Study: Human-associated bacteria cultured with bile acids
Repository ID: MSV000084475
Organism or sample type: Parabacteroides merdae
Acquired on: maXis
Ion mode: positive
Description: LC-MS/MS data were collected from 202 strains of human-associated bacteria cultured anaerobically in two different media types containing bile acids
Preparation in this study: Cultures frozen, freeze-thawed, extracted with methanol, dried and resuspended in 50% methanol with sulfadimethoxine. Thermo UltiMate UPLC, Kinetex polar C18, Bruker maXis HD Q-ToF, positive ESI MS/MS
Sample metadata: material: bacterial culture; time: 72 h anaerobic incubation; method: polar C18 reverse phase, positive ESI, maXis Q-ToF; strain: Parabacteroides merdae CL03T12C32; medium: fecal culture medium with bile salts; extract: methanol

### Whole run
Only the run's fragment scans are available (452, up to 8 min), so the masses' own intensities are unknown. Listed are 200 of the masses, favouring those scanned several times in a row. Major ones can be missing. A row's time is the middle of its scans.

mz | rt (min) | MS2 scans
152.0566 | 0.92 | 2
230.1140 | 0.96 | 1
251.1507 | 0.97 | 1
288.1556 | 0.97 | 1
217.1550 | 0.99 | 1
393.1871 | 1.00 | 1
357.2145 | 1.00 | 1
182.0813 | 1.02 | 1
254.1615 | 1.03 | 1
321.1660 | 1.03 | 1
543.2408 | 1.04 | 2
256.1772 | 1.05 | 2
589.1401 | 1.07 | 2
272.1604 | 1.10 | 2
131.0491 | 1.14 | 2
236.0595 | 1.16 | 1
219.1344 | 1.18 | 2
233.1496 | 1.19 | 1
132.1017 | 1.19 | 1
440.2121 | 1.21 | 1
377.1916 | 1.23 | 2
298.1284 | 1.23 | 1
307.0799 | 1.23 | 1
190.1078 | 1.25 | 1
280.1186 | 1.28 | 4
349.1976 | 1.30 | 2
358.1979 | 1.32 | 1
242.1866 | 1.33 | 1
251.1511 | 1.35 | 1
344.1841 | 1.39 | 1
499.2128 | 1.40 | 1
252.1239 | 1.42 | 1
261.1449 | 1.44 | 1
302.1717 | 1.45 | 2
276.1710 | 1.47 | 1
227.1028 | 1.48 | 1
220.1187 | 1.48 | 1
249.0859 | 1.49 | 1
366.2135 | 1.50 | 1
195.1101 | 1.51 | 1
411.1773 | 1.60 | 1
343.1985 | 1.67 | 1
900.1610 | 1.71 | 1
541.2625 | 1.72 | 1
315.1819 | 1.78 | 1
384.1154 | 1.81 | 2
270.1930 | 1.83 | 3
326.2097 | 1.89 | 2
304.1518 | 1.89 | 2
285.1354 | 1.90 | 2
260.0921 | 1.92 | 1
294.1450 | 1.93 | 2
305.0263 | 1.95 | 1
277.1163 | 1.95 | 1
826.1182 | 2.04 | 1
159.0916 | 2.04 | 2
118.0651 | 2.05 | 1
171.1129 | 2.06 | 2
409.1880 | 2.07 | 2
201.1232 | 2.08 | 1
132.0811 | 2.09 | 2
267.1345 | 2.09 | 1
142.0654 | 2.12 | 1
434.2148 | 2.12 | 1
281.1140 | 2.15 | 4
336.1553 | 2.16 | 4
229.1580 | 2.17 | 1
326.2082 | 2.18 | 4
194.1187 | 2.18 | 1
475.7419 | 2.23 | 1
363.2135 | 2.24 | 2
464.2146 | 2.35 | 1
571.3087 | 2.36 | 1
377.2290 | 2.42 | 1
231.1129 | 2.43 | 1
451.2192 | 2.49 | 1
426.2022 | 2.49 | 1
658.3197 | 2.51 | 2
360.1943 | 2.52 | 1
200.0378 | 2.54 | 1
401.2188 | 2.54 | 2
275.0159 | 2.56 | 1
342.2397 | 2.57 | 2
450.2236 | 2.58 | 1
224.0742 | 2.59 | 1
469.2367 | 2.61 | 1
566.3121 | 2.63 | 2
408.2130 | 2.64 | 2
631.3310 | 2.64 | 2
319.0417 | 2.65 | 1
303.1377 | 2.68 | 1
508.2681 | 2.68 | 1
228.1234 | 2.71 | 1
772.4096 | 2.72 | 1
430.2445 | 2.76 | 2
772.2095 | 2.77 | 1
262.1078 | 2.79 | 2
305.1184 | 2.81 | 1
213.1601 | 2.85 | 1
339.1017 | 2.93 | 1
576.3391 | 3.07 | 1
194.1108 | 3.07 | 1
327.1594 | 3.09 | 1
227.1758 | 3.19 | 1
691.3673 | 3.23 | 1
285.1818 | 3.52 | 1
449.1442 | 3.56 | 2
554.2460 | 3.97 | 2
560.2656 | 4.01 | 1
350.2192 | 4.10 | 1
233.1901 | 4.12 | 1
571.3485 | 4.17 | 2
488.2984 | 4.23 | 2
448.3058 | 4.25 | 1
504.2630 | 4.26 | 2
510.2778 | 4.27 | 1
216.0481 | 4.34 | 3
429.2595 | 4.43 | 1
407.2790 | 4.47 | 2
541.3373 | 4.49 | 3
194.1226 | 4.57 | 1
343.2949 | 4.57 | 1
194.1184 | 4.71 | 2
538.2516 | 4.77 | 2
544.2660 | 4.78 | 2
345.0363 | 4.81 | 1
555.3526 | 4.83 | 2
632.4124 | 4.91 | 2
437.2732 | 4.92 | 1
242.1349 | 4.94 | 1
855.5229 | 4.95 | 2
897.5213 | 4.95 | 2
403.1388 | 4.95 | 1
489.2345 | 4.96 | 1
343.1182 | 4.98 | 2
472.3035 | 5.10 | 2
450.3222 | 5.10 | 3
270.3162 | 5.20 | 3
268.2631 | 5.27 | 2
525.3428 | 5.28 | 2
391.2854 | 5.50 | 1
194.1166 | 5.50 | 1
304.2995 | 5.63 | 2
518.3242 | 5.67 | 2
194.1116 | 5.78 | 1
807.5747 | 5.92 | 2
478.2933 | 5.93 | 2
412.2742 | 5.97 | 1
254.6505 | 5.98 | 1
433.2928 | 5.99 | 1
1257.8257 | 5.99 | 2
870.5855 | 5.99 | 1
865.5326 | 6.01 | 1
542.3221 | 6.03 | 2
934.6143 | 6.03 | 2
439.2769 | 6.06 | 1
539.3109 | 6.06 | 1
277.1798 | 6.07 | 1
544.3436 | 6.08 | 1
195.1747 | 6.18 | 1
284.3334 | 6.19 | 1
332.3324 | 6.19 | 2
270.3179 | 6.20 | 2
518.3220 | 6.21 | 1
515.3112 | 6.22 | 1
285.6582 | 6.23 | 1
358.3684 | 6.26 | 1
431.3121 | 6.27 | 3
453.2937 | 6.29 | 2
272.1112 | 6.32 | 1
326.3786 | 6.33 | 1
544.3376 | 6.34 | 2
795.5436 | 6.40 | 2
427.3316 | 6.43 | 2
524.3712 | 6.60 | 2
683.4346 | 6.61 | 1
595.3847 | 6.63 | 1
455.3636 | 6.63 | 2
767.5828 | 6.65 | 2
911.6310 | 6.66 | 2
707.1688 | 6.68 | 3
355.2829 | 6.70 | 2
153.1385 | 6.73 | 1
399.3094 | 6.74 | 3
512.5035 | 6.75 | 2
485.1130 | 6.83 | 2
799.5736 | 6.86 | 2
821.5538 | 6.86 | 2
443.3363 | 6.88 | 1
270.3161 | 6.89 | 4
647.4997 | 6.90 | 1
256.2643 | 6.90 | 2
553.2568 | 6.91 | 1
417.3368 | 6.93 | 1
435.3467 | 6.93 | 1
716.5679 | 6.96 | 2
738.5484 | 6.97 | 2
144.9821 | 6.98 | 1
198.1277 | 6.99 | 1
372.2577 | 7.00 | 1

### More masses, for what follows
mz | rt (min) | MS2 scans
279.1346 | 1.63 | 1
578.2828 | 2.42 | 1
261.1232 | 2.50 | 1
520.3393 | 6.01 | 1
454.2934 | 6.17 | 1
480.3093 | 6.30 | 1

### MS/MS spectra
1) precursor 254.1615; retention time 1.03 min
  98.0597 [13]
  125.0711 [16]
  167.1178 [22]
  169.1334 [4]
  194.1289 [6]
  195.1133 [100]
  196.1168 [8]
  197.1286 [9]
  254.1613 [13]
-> Tentatively Verpacamide A, NC(N)=NCCCC1NC(=O)C2CCCN2C1=O or a related isomer (C11H19N5O2, [M+H]+). Likely class: Carboxylic acids and derivatives.
Assigned peaks: 98.0597: C5H8NO+; 125.0711: C6H9N2O+; 167.1178: C9H15N2O+; 169.1334: C9H17N2O+; 194.1289: C10H16N3O+; 195.1133: C10H15N2O2+; 197.1286: C10H17N2O2+; 254.1613: precursor

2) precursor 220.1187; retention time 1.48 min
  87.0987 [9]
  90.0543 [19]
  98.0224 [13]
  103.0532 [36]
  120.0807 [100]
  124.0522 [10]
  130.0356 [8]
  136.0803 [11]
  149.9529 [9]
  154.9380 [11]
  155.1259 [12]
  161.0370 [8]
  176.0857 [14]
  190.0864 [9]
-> Tentatively pantothenic acid, CC(C)(CO)C(O)C(=O)NCCC(=O)O or a related isomer (C9H17NO5, [M+H]+). A better scan would help confirm this.
Assigned peaks: 90.0543: C3H8NO2+; 103.0532: C8H7+; 120.0807: C8H10N+; 124.0522: C7H8O2+•
Chance of each structure for C9H17NO5 [M+H]+: pantothenic acid, CC(C)(CO)C(O)C(=O)NCCC(=O)O 0.35; not listed 0.65

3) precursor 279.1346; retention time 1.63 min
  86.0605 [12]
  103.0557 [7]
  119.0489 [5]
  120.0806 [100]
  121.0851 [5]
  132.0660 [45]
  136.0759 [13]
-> Tentatively tyrosyl-proline, NC(Cc1ccc(O)cc1)C(=O)N1CCCC1C(=O)O or a related isomer (C14H18N2O4, [M+H]+). Likely class: Carboxylic acids and derivatives.
Assigned peaks: 86.0605: C4H8NO+; 119.0489: C8H7O+; 120.0806: C8H10N+; 132.0660: C5H10NO3+; 136.0759: C8H10NO+

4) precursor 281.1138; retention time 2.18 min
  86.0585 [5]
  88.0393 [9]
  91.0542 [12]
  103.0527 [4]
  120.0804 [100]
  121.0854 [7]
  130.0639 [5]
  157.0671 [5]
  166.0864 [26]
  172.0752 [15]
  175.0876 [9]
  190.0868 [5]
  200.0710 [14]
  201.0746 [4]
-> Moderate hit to Asp-Phe, NC(CC(=O)O)C(O)=NC(Cc1ccccc1)C(=O)O; C13H16N2O5 as [M+H]+. The formula is firmer than the structure. Compound class: Organic acids and derivatives > Carboxylic acids and derivatives.
Assigned peaks: 88.0393: C3H6NO2+; 91.0542: C7H7+; 120.0804: C8H10N+; 166.0864: C9H12NO2+; 172.0752: C11H10NO+; 190.0868: C11H12NO2+; 200.0710: C12H10NO2+

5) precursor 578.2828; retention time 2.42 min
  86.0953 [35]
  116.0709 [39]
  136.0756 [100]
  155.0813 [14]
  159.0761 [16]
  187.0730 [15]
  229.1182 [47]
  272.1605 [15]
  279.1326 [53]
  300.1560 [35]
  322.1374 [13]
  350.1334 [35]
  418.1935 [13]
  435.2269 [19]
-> Tentatively CC(C)CC(NC(=O)C(CC(=O)O)NC(=O)C(N)Cc1ccc(O)cc1)C(=O)NC(C)C(=O)N1CCCC1C(=O)O or a related isomer (C27H39N5O9, [M+H]+). Likely class: Polypeptides.
Assigned peaks: 116.0709: C5H10NO2+; 136.0756: C8H10NO+; 155.0813: C7H11N2O2+; 159.0761: C6H11N2O3+; 187.0730: C10H9N3O+•; 229.1182: C10H17N2O4+; 272.1605: C12H22N3O4+; 279.1326: C12H17N5O3+•; 300.1560: C13H22N3O5+; 350.1334: C16H20N3O6+; 418.1935: C16H28N5O8+; 435.2269: C26H31N2O4+

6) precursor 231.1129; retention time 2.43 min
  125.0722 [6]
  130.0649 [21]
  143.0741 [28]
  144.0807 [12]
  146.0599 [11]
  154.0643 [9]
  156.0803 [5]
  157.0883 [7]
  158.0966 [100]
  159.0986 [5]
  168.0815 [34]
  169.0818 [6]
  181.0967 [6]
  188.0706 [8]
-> [M+H]+ of Tetrahydroharman-3-carboxylic acid (C13H14N2O2); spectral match. CC1NC(C(=O)O)Cc2c1[nH]c1ccccc21.
Assigned peaks: 130.0649: C9H8N+ indolylmethyl (quinolinium); 144.0807: C10H10N+; 146.0599: C9H8NO+; 154.0643: C11H8N+; 156.0803: C11H10N+; 158.0966: C11H12N+; 168.0815: C12H10N+; 188.0706: C11H10NO2+

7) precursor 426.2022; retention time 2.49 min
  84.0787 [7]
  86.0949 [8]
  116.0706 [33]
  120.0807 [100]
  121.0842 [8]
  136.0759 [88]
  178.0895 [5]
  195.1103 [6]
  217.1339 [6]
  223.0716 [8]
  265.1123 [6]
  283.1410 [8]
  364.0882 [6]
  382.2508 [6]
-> Likely Phe-Tyr-Pro, NC(Cc1ccccc1)C(=O)NC(Cc1ccc(O)cc1)C(=O)N1CCCC1C(=O)O or a close isomer (C23H27N3O5, [M+H]+).
Assigned peaks: 116.0706: C5H10NO2+; 120.0807: C8H10N+; 136.0759: C8H10NO+; 217.1339: C13H17N2O+; 223.0716: C10H11N2O4+

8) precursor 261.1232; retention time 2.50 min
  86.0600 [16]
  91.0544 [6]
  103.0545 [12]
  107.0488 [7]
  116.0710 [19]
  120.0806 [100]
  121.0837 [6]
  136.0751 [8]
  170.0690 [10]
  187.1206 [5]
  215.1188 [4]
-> [M+H]+ of C14H16N2O3; best candidate, uncertain: cyclo(Phe-4-Hyp), O=C1C(Cc2ccccc2)N=C(O)C2CC(O)CN12. Likely class: Carboxylic acids and derivatives.
Assigned peaks: 86.0600: C4H8NO+; 91.0544: C7H7+; 103.0545: C8H7+; 107.0488: C7H7O+; 116.0710: C5H10NO2+; 120.0806: C8H10N+; 136.0751: C8H10NO+; 170.0690: C7H10N2O3+•
Chance of each structure for C14H16N2O3 [M+H]+: cyclo(Phe-4-Hyp), O=C1C(Cc2ccccc2)N=C(O)C2CC(O)CN12 0.67; cyclo(-L-Phe-D-6-Hyp), O=C1C(Cc2ccccc2)N=C(O)C2(O)CCCN12 0.10; not listed 0.23

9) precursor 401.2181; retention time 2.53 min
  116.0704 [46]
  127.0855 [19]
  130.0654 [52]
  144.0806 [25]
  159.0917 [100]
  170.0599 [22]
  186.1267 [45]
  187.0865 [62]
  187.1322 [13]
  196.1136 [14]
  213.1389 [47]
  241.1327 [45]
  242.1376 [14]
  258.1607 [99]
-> Likely CC(C)C(NC(=O)C(N)Cc1c[nH]c2ccccc12)C(=O)N1CCCC1C(=O)O or a close isomer (C21H28N4O4, [M+H]+). Likely class: Carboxylic acids and derivatives.
Assigned peaks: 116.0704: C5H10NO2+; 127.0855: C6H11N2O+; 130.0654: C9H8N+; 144.0806: C10H10N+; 159.0917: C10H11N2+; 170.0599: C11H8NO+; 186.1267: C13H16N+; 187.0865: C11H11N2O+; 213.1389: C14H17N2+; 241.1327: C15H17N2O+; 258.1607: C15H20N3O+

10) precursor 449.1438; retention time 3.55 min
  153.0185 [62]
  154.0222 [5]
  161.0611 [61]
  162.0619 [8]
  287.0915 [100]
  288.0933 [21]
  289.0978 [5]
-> Tentatively Isosakuranin, COc1ccc(C2CC(=O)c3c(O)cc(OC4OC(CO)C(O)C(O)C4O)cc3O2)cc1 or a related isomer (C22H24O10, [M+H]+). A better scan would help confirm this.
Assigned peaks: 153.0185: C7H5O4+; 287.0915: C16H15O5+
Chance of each structure for C22H24O10 [M+H]+: Isosakuranin, COc1ccc(C2CC(=O)c3c(O)cc(OC4OC(CO)C(O)C(O)C4O)cc3O2)cc1 0.19; not listed 0.81

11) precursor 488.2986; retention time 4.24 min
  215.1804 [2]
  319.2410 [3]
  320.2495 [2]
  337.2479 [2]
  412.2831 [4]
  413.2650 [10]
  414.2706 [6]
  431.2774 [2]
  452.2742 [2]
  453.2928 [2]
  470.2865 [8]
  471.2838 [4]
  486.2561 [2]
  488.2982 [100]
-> Tentatively glycocholic acid, CC(CCC(=O)NCC(=O)O)C1CCC2C3C(O)CC4CC(O)CCC4(C)C3CC(O)C12C or a related isomer (C26H43NO6, [M+Na]+).
Assigned peaks: 319.2410: C24H31+; 320.2495: C24H32+•; 413.2650: C24H38NaO4+; 470.2865: C26H41NNaO5+; 488.2982: precursor

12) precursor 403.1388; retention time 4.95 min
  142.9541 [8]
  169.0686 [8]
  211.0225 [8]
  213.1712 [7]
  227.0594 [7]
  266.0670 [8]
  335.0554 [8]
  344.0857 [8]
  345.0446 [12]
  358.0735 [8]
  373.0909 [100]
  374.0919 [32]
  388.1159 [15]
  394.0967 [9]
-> Tentatively Nobiletin, COc1ccc(-c2cc(=O)c3c(OC)c(OC)c(OC)c(OC)c3o2)cc1OC or a related isomer (C21H22O8, [M+H]+).
Assigned peaks: 373.0909: C19H17O8+; 388.1159: C20H20O8+•
Chance of each structure for C21H22O8 [M+H]+: Nobiletin, COc1ccc(-c2cc(=O)c3c(OC)c(OC)c(OC)c(OC)c3o2)cc1OC 0.11; Hexamethylquercetagetin, COc1ccc(-c2oc3cc(OC)c(OC)c(OC)c3c(=O)c2OC)cc1OC 0.09; COc1ccc(OC)c(-c2cc(=O)c3c(OC)c(OC)c(OC)c(OC)c3o2)c1 0.05; not listed 0.75

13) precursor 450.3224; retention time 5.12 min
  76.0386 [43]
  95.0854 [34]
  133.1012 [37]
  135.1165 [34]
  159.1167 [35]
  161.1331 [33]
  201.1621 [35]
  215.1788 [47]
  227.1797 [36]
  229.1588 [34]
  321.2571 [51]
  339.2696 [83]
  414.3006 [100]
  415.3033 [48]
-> glycodeoxycholic acid, CC(CCC(=O)NCC(=O)O)C1CCC2C3CCC4CC(O)CCC4(C)C3CC(O)C12C or a close isomer (C26H43NO5, [M+H]+). Likely class: Steroids and steroid derivatives.
Assigned peaks: 76.0386: C2H6NO2+; 95.0854: C7H11+; 133.1012: C10H13+; 135.1165: C10H15+; 159.1167: C12H15+; 161.1331: C12H17+; 215.1788: C16H23+; 227.1797: C17H23+; 229.1588: C16H21O+; 321.2571: C24H33+; 414.3006: C26H40NO3+
Chance of each structure for C26H43NO5 [M+H]+: glycodeoxycholic acid, CC(CCC(=O)NCC(=O)O)C1CCC2C3CCC4CC(O)CCC4(C)C3CC(O)C12C 0.47; Glycoursodeoxycholic acid, CC(CCC(=O)NCC(=O)O)C1CCC2C3C(O)CC4CC(O)CCC4(C)C3CCC12C 0.11; Glycohyodeoxycholic acid, CC(CCC(=O)NCC(=O)O)C1CCC2C3CC(O)C4CC(O)CCC4(C)C3CCC12C 0.05; not listed 0.37

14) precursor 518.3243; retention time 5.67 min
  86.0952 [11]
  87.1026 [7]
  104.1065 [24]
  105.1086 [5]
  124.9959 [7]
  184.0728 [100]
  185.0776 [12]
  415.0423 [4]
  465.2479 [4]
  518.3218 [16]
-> Level 3: LPC 18:3 | C26H48NO7P | [M+H]+.
Assigned peaks: 104.1065: C5H14NO+; 184.0728: C5H15NO4P+; 518.3218: precursor

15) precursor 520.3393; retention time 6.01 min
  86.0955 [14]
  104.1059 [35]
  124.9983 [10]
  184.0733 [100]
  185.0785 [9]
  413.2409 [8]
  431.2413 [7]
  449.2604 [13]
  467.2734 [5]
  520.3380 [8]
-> Lipid: LPC 18:2 (C26H50NO7P, [M+H]+).
Assigned peaks: 86.0955: C5H12N+; 104.1059: C5H14NO+; 184.0733: C5H15NO4P+; 520.3380: precursor

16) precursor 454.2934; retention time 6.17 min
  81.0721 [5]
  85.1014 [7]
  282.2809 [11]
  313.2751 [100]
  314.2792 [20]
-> Fragments are those of a lysophosphatidylethanolamine. Mass fits LPE 16:0, C21H44NO7P, as [M+H]+.
Assigned peaks: 85.1014: C6H13+

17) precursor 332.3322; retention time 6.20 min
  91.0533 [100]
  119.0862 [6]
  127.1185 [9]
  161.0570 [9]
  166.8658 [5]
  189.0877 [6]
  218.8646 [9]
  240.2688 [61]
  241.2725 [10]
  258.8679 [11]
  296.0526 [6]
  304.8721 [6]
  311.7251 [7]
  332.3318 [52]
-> Likely Benzyl-dimethyl-tetradecylammonium, CCCCCCCCCCCCCC[N+](C)(C)Cc1ccccc1 or a close isomer (C23H42N, [M]+). Likely class: Benzene and substituted derivatives. A better scan would help confirm this.
Assigned peaks: 91.0533: C7H7+; 119.0862: C9H11+; 240.2688: C16H34N+; 332.3318: precursor
Chance of each structure for C23H42N [M]+: Benzyl-dimethyl-tetradecylammonium, CCCCCCCCCCCCCC[N+](C)(C)Cc1ccccc1 0.35; benzyl-dodecyl-methyl-propylazanium, CCCCCCCCCCCC[N+](C)(CCC)Cc1ccccc1 0.03; not listed 0.62

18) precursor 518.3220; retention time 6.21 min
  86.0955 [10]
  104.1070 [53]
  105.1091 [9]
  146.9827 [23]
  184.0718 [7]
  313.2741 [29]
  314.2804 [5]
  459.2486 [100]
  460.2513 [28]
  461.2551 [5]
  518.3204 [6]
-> Probably LPC 16:0, C24H50NO7P, as [M+Na]+. A better scan would help confirm this.
Assigned peaks: 86.0955: C5H12N+; 104.1070: C5H14NO+; 313.2741: C19H37O3+; 459.2486: C21H41NaO7P+; 518.3204: precursor

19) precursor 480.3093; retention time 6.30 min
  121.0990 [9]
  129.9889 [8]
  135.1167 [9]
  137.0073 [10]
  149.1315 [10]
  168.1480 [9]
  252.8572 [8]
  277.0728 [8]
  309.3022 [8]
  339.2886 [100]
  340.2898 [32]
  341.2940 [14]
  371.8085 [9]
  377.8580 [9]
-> Level 3: LPE 18:1 | C23H46NO7P | [M+H]+.
Assigned peaks: 135.1167: C10H15+; 149.1315: C11H17+; 339.2886: C21H39O3+

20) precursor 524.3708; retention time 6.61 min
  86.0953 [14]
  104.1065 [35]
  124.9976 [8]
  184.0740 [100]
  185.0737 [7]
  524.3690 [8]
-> Fragments are those of a lysophosphatidylcholine. Mass fits LPC 18:0, C26H54NO7P, as [M+H]+.
Assigned peaks: 104.1065: C5H14NO+; 184.0740: C5H15NO4P+; 524.3690: precursor

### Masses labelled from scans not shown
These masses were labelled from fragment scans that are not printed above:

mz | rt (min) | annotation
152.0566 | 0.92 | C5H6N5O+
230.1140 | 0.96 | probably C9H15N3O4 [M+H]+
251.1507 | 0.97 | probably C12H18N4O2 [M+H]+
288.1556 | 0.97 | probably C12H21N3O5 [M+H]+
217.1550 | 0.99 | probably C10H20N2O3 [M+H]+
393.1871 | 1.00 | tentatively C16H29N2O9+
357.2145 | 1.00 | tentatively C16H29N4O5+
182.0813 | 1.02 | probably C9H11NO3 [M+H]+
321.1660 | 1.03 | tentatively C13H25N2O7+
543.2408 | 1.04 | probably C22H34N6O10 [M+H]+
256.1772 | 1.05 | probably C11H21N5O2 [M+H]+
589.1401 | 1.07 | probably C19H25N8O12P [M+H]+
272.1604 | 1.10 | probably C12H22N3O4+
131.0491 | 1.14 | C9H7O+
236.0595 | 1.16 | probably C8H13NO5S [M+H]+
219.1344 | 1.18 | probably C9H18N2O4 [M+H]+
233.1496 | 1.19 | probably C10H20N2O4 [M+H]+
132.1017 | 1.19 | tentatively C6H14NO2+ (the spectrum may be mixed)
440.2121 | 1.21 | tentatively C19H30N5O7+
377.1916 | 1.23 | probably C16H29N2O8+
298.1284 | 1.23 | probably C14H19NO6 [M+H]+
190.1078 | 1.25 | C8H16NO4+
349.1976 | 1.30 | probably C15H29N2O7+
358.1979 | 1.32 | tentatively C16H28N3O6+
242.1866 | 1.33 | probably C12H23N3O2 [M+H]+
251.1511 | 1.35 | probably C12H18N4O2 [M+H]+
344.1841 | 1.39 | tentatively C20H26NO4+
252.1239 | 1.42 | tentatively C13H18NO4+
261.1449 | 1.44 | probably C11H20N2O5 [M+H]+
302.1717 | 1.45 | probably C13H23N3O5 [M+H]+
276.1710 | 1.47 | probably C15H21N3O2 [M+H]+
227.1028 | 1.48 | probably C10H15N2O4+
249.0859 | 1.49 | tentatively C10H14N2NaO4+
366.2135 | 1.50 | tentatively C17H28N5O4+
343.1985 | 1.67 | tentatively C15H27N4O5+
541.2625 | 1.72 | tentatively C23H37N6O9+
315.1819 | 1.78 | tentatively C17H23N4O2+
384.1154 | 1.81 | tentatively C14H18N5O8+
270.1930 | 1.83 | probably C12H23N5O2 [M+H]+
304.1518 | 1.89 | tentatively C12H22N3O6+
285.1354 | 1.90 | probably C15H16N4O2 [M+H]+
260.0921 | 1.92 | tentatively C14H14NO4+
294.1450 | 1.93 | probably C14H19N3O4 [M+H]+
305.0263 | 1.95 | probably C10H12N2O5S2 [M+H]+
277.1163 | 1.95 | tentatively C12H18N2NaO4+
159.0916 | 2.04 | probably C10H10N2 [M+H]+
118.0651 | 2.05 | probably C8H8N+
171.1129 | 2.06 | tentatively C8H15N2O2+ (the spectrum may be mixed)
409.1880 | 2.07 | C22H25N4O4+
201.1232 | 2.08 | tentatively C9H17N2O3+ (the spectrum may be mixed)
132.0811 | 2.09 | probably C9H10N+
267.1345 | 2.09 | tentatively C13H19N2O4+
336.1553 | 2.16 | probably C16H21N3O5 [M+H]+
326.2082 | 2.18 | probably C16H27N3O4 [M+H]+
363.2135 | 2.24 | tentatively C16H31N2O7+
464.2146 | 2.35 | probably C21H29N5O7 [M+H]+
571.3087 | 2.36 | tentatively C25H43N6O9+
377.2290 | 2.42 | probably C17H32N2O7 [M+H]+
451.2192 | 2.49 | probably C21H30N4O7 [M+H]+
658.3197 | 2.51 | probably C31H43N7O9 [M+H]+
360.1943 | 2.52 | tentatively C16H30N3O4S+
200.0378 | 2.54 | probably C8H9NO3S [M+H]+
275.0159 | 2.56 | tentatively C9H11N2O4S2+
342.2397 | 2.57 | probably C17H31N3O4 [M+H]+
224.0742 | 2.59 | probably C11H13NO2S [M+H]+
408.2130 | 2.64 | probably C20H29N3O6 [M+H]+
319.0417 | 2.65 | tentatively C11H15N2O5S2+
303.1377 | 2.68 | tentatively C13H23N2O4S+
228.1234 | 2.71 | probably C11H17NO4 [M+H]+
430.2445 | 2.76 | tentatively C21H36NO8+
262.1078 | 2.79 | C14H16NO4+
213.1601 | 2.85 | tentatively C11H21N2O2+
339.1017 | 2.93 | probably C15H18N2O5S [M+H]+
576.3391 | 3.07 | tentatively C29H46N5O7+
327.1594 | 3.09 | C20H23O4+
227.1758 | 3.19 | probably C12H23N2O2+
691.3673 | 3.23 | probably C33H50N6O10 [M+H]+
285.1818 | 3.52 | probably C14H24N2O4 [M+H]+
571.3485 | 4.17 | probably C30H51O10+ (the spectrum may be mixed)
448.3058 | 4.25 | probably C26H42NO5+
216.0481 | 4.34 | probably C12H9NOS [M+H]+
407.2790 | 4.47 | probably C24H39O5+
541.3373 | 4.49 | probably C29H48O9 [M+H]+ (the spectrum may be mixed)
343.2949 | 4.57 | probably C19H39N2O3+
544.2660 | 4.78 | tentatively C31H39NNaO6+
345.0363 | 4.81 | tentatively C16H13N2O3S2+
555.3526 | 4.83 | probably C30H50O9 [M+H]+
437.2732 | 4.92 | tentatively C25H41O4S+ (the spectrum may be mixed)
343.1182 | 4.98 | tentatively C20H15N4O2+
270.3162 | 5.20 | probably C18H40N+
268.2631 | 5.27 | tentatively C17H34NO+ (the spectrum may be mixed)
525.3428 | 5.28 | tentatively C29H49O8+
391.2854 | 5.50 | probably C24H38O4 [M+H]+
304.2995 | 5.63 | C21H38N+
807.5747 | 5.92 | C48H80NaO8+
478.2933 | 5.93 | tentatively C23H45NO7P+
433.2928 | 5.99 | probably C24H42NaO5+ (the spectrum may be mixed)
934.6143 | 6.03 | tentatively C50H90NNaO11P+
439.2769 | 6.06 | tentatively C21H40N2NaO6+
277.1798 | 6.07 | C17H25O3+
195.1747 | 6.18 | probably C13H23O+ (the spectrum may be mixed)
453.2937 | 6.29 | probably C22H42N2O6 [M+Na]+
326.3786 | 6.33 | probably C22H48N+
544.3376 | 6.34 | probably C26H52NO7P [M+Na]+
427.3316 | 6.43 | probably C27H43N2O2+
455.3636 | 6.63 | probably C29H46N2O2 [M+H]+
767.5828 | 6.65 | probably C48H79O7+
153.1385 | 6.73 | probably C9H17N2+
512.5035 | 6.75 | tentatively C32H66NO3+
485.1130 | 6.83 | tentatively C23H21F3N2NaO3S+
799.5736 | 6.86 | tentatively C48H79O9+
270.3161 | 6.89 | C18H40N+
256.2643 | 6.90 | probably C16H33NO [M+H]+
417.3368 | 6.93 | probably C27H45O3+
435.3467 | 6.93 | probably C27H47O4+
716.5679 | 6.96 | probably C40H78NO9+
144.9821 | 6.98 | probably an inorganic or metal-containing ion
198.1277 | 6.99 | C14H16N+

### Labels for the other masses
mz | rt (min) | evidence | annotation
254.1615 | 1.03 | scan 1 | tentatively Verpacamide A or an isomer, C11H19N5O2 [M+H]+
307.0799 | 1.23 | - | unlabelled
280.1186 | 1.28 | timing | probably [M+H-H2O]+ of the molecule that gives 298.1284 (C14H19NO6)
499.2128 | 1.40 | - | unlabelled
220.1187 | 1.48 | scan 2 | tentatively pantothenic acid or an isomer, C9H17NO5 [M+H]+
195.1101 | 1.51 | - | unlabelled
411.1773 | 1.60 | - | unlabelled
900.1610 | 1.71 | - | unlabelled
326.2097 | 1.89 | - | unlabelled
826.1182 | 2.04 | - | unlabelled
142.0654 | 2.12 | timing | probably [M+H-NH3]+ of the molecule that gives 159.0916 (C10H10N2)
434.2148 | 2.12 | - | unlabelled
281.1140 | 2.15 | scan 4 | tentatively Asp-Phe or an isomer, C13H16N2O5 [M+H]+
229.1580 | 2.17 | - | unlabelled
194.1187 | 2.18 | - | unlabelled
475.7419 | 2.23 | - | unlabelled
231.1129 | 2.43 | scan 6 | putatively Tetrahydroharman-3-carboxylic acid, C13H14N2O2 [M+H]+
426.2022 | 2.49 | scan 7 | likely Phe-Tyr-Pro or an isomer, C23H27N3O5 [M+H]+
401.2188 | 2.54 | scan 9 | likely CC(C)C(NC(=O)C(N)Cc1c[nH]c2ccccc12)C(=O)N1CCCC1C(=O)O or an isomer, C21H28N4O4 [M+H]+
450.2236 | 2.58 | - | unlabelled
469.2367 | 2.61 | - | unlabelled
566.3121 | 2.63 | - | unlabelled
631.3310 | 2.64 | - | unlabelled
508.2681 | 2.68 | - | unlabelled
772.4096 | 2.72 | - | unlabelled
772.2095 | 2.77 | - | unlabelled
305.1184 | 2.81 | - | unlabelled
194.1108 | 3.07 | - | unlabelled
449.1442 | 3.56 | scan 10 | tentatively Isosakuranin or an isomer, C22H24O10 [M+H]+
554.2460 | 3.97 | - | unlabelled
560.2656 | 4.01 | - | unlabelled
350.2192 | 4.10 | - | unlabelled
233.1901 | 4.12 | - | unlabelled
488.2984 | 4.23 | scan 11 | tentatively glycocholic acid or an isomer, C26H43NO6 [M+Na]+
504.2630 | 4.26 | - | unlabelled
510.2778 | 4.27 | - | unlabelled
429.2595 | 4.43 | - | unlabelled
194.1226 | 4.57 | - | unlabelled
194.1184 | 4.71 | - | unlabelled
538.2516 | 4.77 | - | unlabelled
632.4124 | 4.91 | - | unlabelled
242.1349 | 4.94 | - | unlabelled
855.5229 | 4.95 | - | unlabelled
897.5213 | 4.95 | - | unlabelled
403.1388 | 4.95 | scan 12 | tentatively Nobiletin or an isomer, C21H22O8 [M+H]+
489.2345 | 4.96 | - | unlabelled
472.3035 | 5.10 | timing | probably [M+Na]+ of the molecule that gives 450.3222 (glycodeoxycholic acid or an isomer)
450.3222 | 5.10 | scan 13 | glycodeoxycholic acid or an isomer, C26H43NO5 [M+H]+
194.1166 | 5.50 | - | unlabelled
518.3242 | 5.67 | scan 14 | LPC 18:3, C26H48NO7P [M+H]+
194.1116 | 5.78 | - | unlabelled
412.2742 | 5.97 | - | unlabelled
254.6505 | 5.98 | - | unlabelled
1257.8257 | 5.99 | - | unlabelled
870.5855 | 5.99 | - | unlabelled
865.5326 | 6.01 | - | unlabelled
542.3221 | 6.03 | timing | probably [M+Na]+ of the molecule that gives 520.3393 (LPC 18:2)
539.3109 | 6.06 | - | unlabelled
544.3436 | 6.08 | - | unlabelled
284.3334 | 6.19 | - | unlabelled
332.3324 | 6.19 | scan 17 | likely Benzyl-dimethyl-tetradecylammonium or an isomer, C23H42N [M]+, usually a lab contaminant
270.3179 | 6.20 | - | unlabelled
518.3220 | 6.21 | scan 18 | likely LPC 16:0, C24H50NO7P [M+Na]+
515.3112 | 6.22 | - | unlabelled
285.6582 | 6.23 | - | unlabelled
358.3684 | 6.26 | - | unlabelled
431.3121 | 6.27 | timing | probably [M+H]+ of the molecule that gives 453.2937 (C22H42N2O6)
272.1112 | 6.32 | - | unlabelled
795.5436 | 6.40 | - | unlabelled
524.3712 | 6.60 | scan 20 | LPC 18:0, C26H54NO7P [M+H]+
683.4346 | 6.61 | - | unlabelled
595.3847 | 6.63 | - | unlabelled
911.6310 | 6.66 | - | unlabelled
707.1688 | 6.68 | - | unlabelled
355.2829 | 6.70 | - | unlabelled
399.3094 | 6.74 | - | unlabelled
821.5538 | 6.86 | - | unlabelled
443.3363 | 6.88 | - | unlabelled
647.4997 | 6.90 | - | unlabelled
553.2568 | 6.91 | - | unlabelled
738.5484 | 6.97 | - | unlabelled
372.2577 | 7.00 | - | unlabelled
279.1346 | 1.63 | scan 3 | tentatively tyrosyl-proline or an isomer, C14H18N2O4 [M+H]+
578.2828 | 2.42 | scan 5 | tentatively CC(C)CC(NC(=O)C(CC(=O)O)NC(=O)C(N)Cc1ccc(O)cc1)C(=O)NC(C)C(=O)N1CCCC1C(=O)O or an isomer, C27H39N5O9 [M+H]+
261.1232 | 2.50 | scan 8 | tentatively cyclo(Phe-4-Hyp), C14H16N2O3 [M+H]+
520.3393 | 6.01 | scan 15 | LPC 18:2, C26H50NO7P [M+H]+
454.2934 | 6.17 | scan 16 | LPE 16:0, C21H44NO7P [M+H]+
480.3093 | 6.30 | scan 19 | LPE 18:1, C23H46NO7P [M+H]+

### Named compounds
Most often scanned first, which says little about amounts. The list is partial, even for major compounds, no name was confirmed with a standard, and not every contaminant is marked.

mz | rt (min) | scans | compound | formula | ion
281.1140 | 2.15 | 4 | tentatively Asp-Phe or an isomer | C13H16N2O5 | [M+H]+
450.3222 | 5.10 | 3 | glycodeoxycholic acid or an isomer | C26H43NO5 | [M+H]+
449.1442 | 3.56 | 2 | tentatively Isosakuranin or an isomer | C22H24O10 | [M+H]+
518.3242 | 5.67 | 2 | LPC 18:3 | C26H48NO7P | [M+H]+
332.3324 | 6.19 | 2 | likely Benzyl-dimethyl-tetradecylammonium or an isomer, usually a lab contaminant | C23H42N | [M]+
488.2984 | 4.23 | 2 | tentatively glycocholic acid or an isomer | C26H43NO6 | [M+Na]+
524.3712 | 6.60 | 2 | LPC 18:0 | C26H54NO7P | [M+H]+
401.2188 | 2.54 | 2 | likely CC(C)C(NC(=O)C(N)Cc1c[nH]c2ccccc12)C(=O)N1CCCC1C(=O)O or an isomer | C21H28N4O4 | [M+H]+
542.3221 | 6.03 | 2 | LPC 18:2 | C26H50NO7P | probably [M+Na]+
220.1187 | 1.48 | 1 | tentatively pantothenic acid or an isomer | C9H17NO5 | [M+H]+
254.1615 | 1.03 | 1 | tentatively Verpacamide A or an isomer | C11H19N5O2 | [M+H]+
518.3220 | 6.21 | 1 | likely LPC 16:0 | C24H50NO7P | [M+Na]+
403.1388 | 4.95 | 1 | tentatively Nobiletin or an isomer | C21H22O8 | [M+H]+
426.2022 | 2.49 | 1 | likely Phe-Tyr-Pro or an isomer | C23H27N3O5 | [M+H]+
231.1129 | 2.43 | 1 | putatively Tetrahydroharman-3-carboxylic acid | C13H14N2O2 | [M+H]+
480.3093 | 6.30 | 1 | LPE 18:1 | C23H46NO7P | [M+H]+
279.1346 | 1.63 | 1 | tentatively tyrosyl-proline or an isomer | C14H18N2O4 | [M+H]+
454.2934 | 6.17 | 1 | LPE 16:0 | C21H44NO7P | [M+H]+
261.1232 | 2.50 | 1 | tentatively cyclo(Phe-4-Hyp) | C14H16N2O3 | [M+H]+
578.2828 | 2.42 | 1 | tentatively CC(C)CC(NC(=O)C(CC(=O)O)NC(=O)C(N)Cc1ccc(O)cc1)C(=O)NC(C)C(=O)N1CCCC1C(=O)O or an isomer | C27H39N5O9 | [M+H]+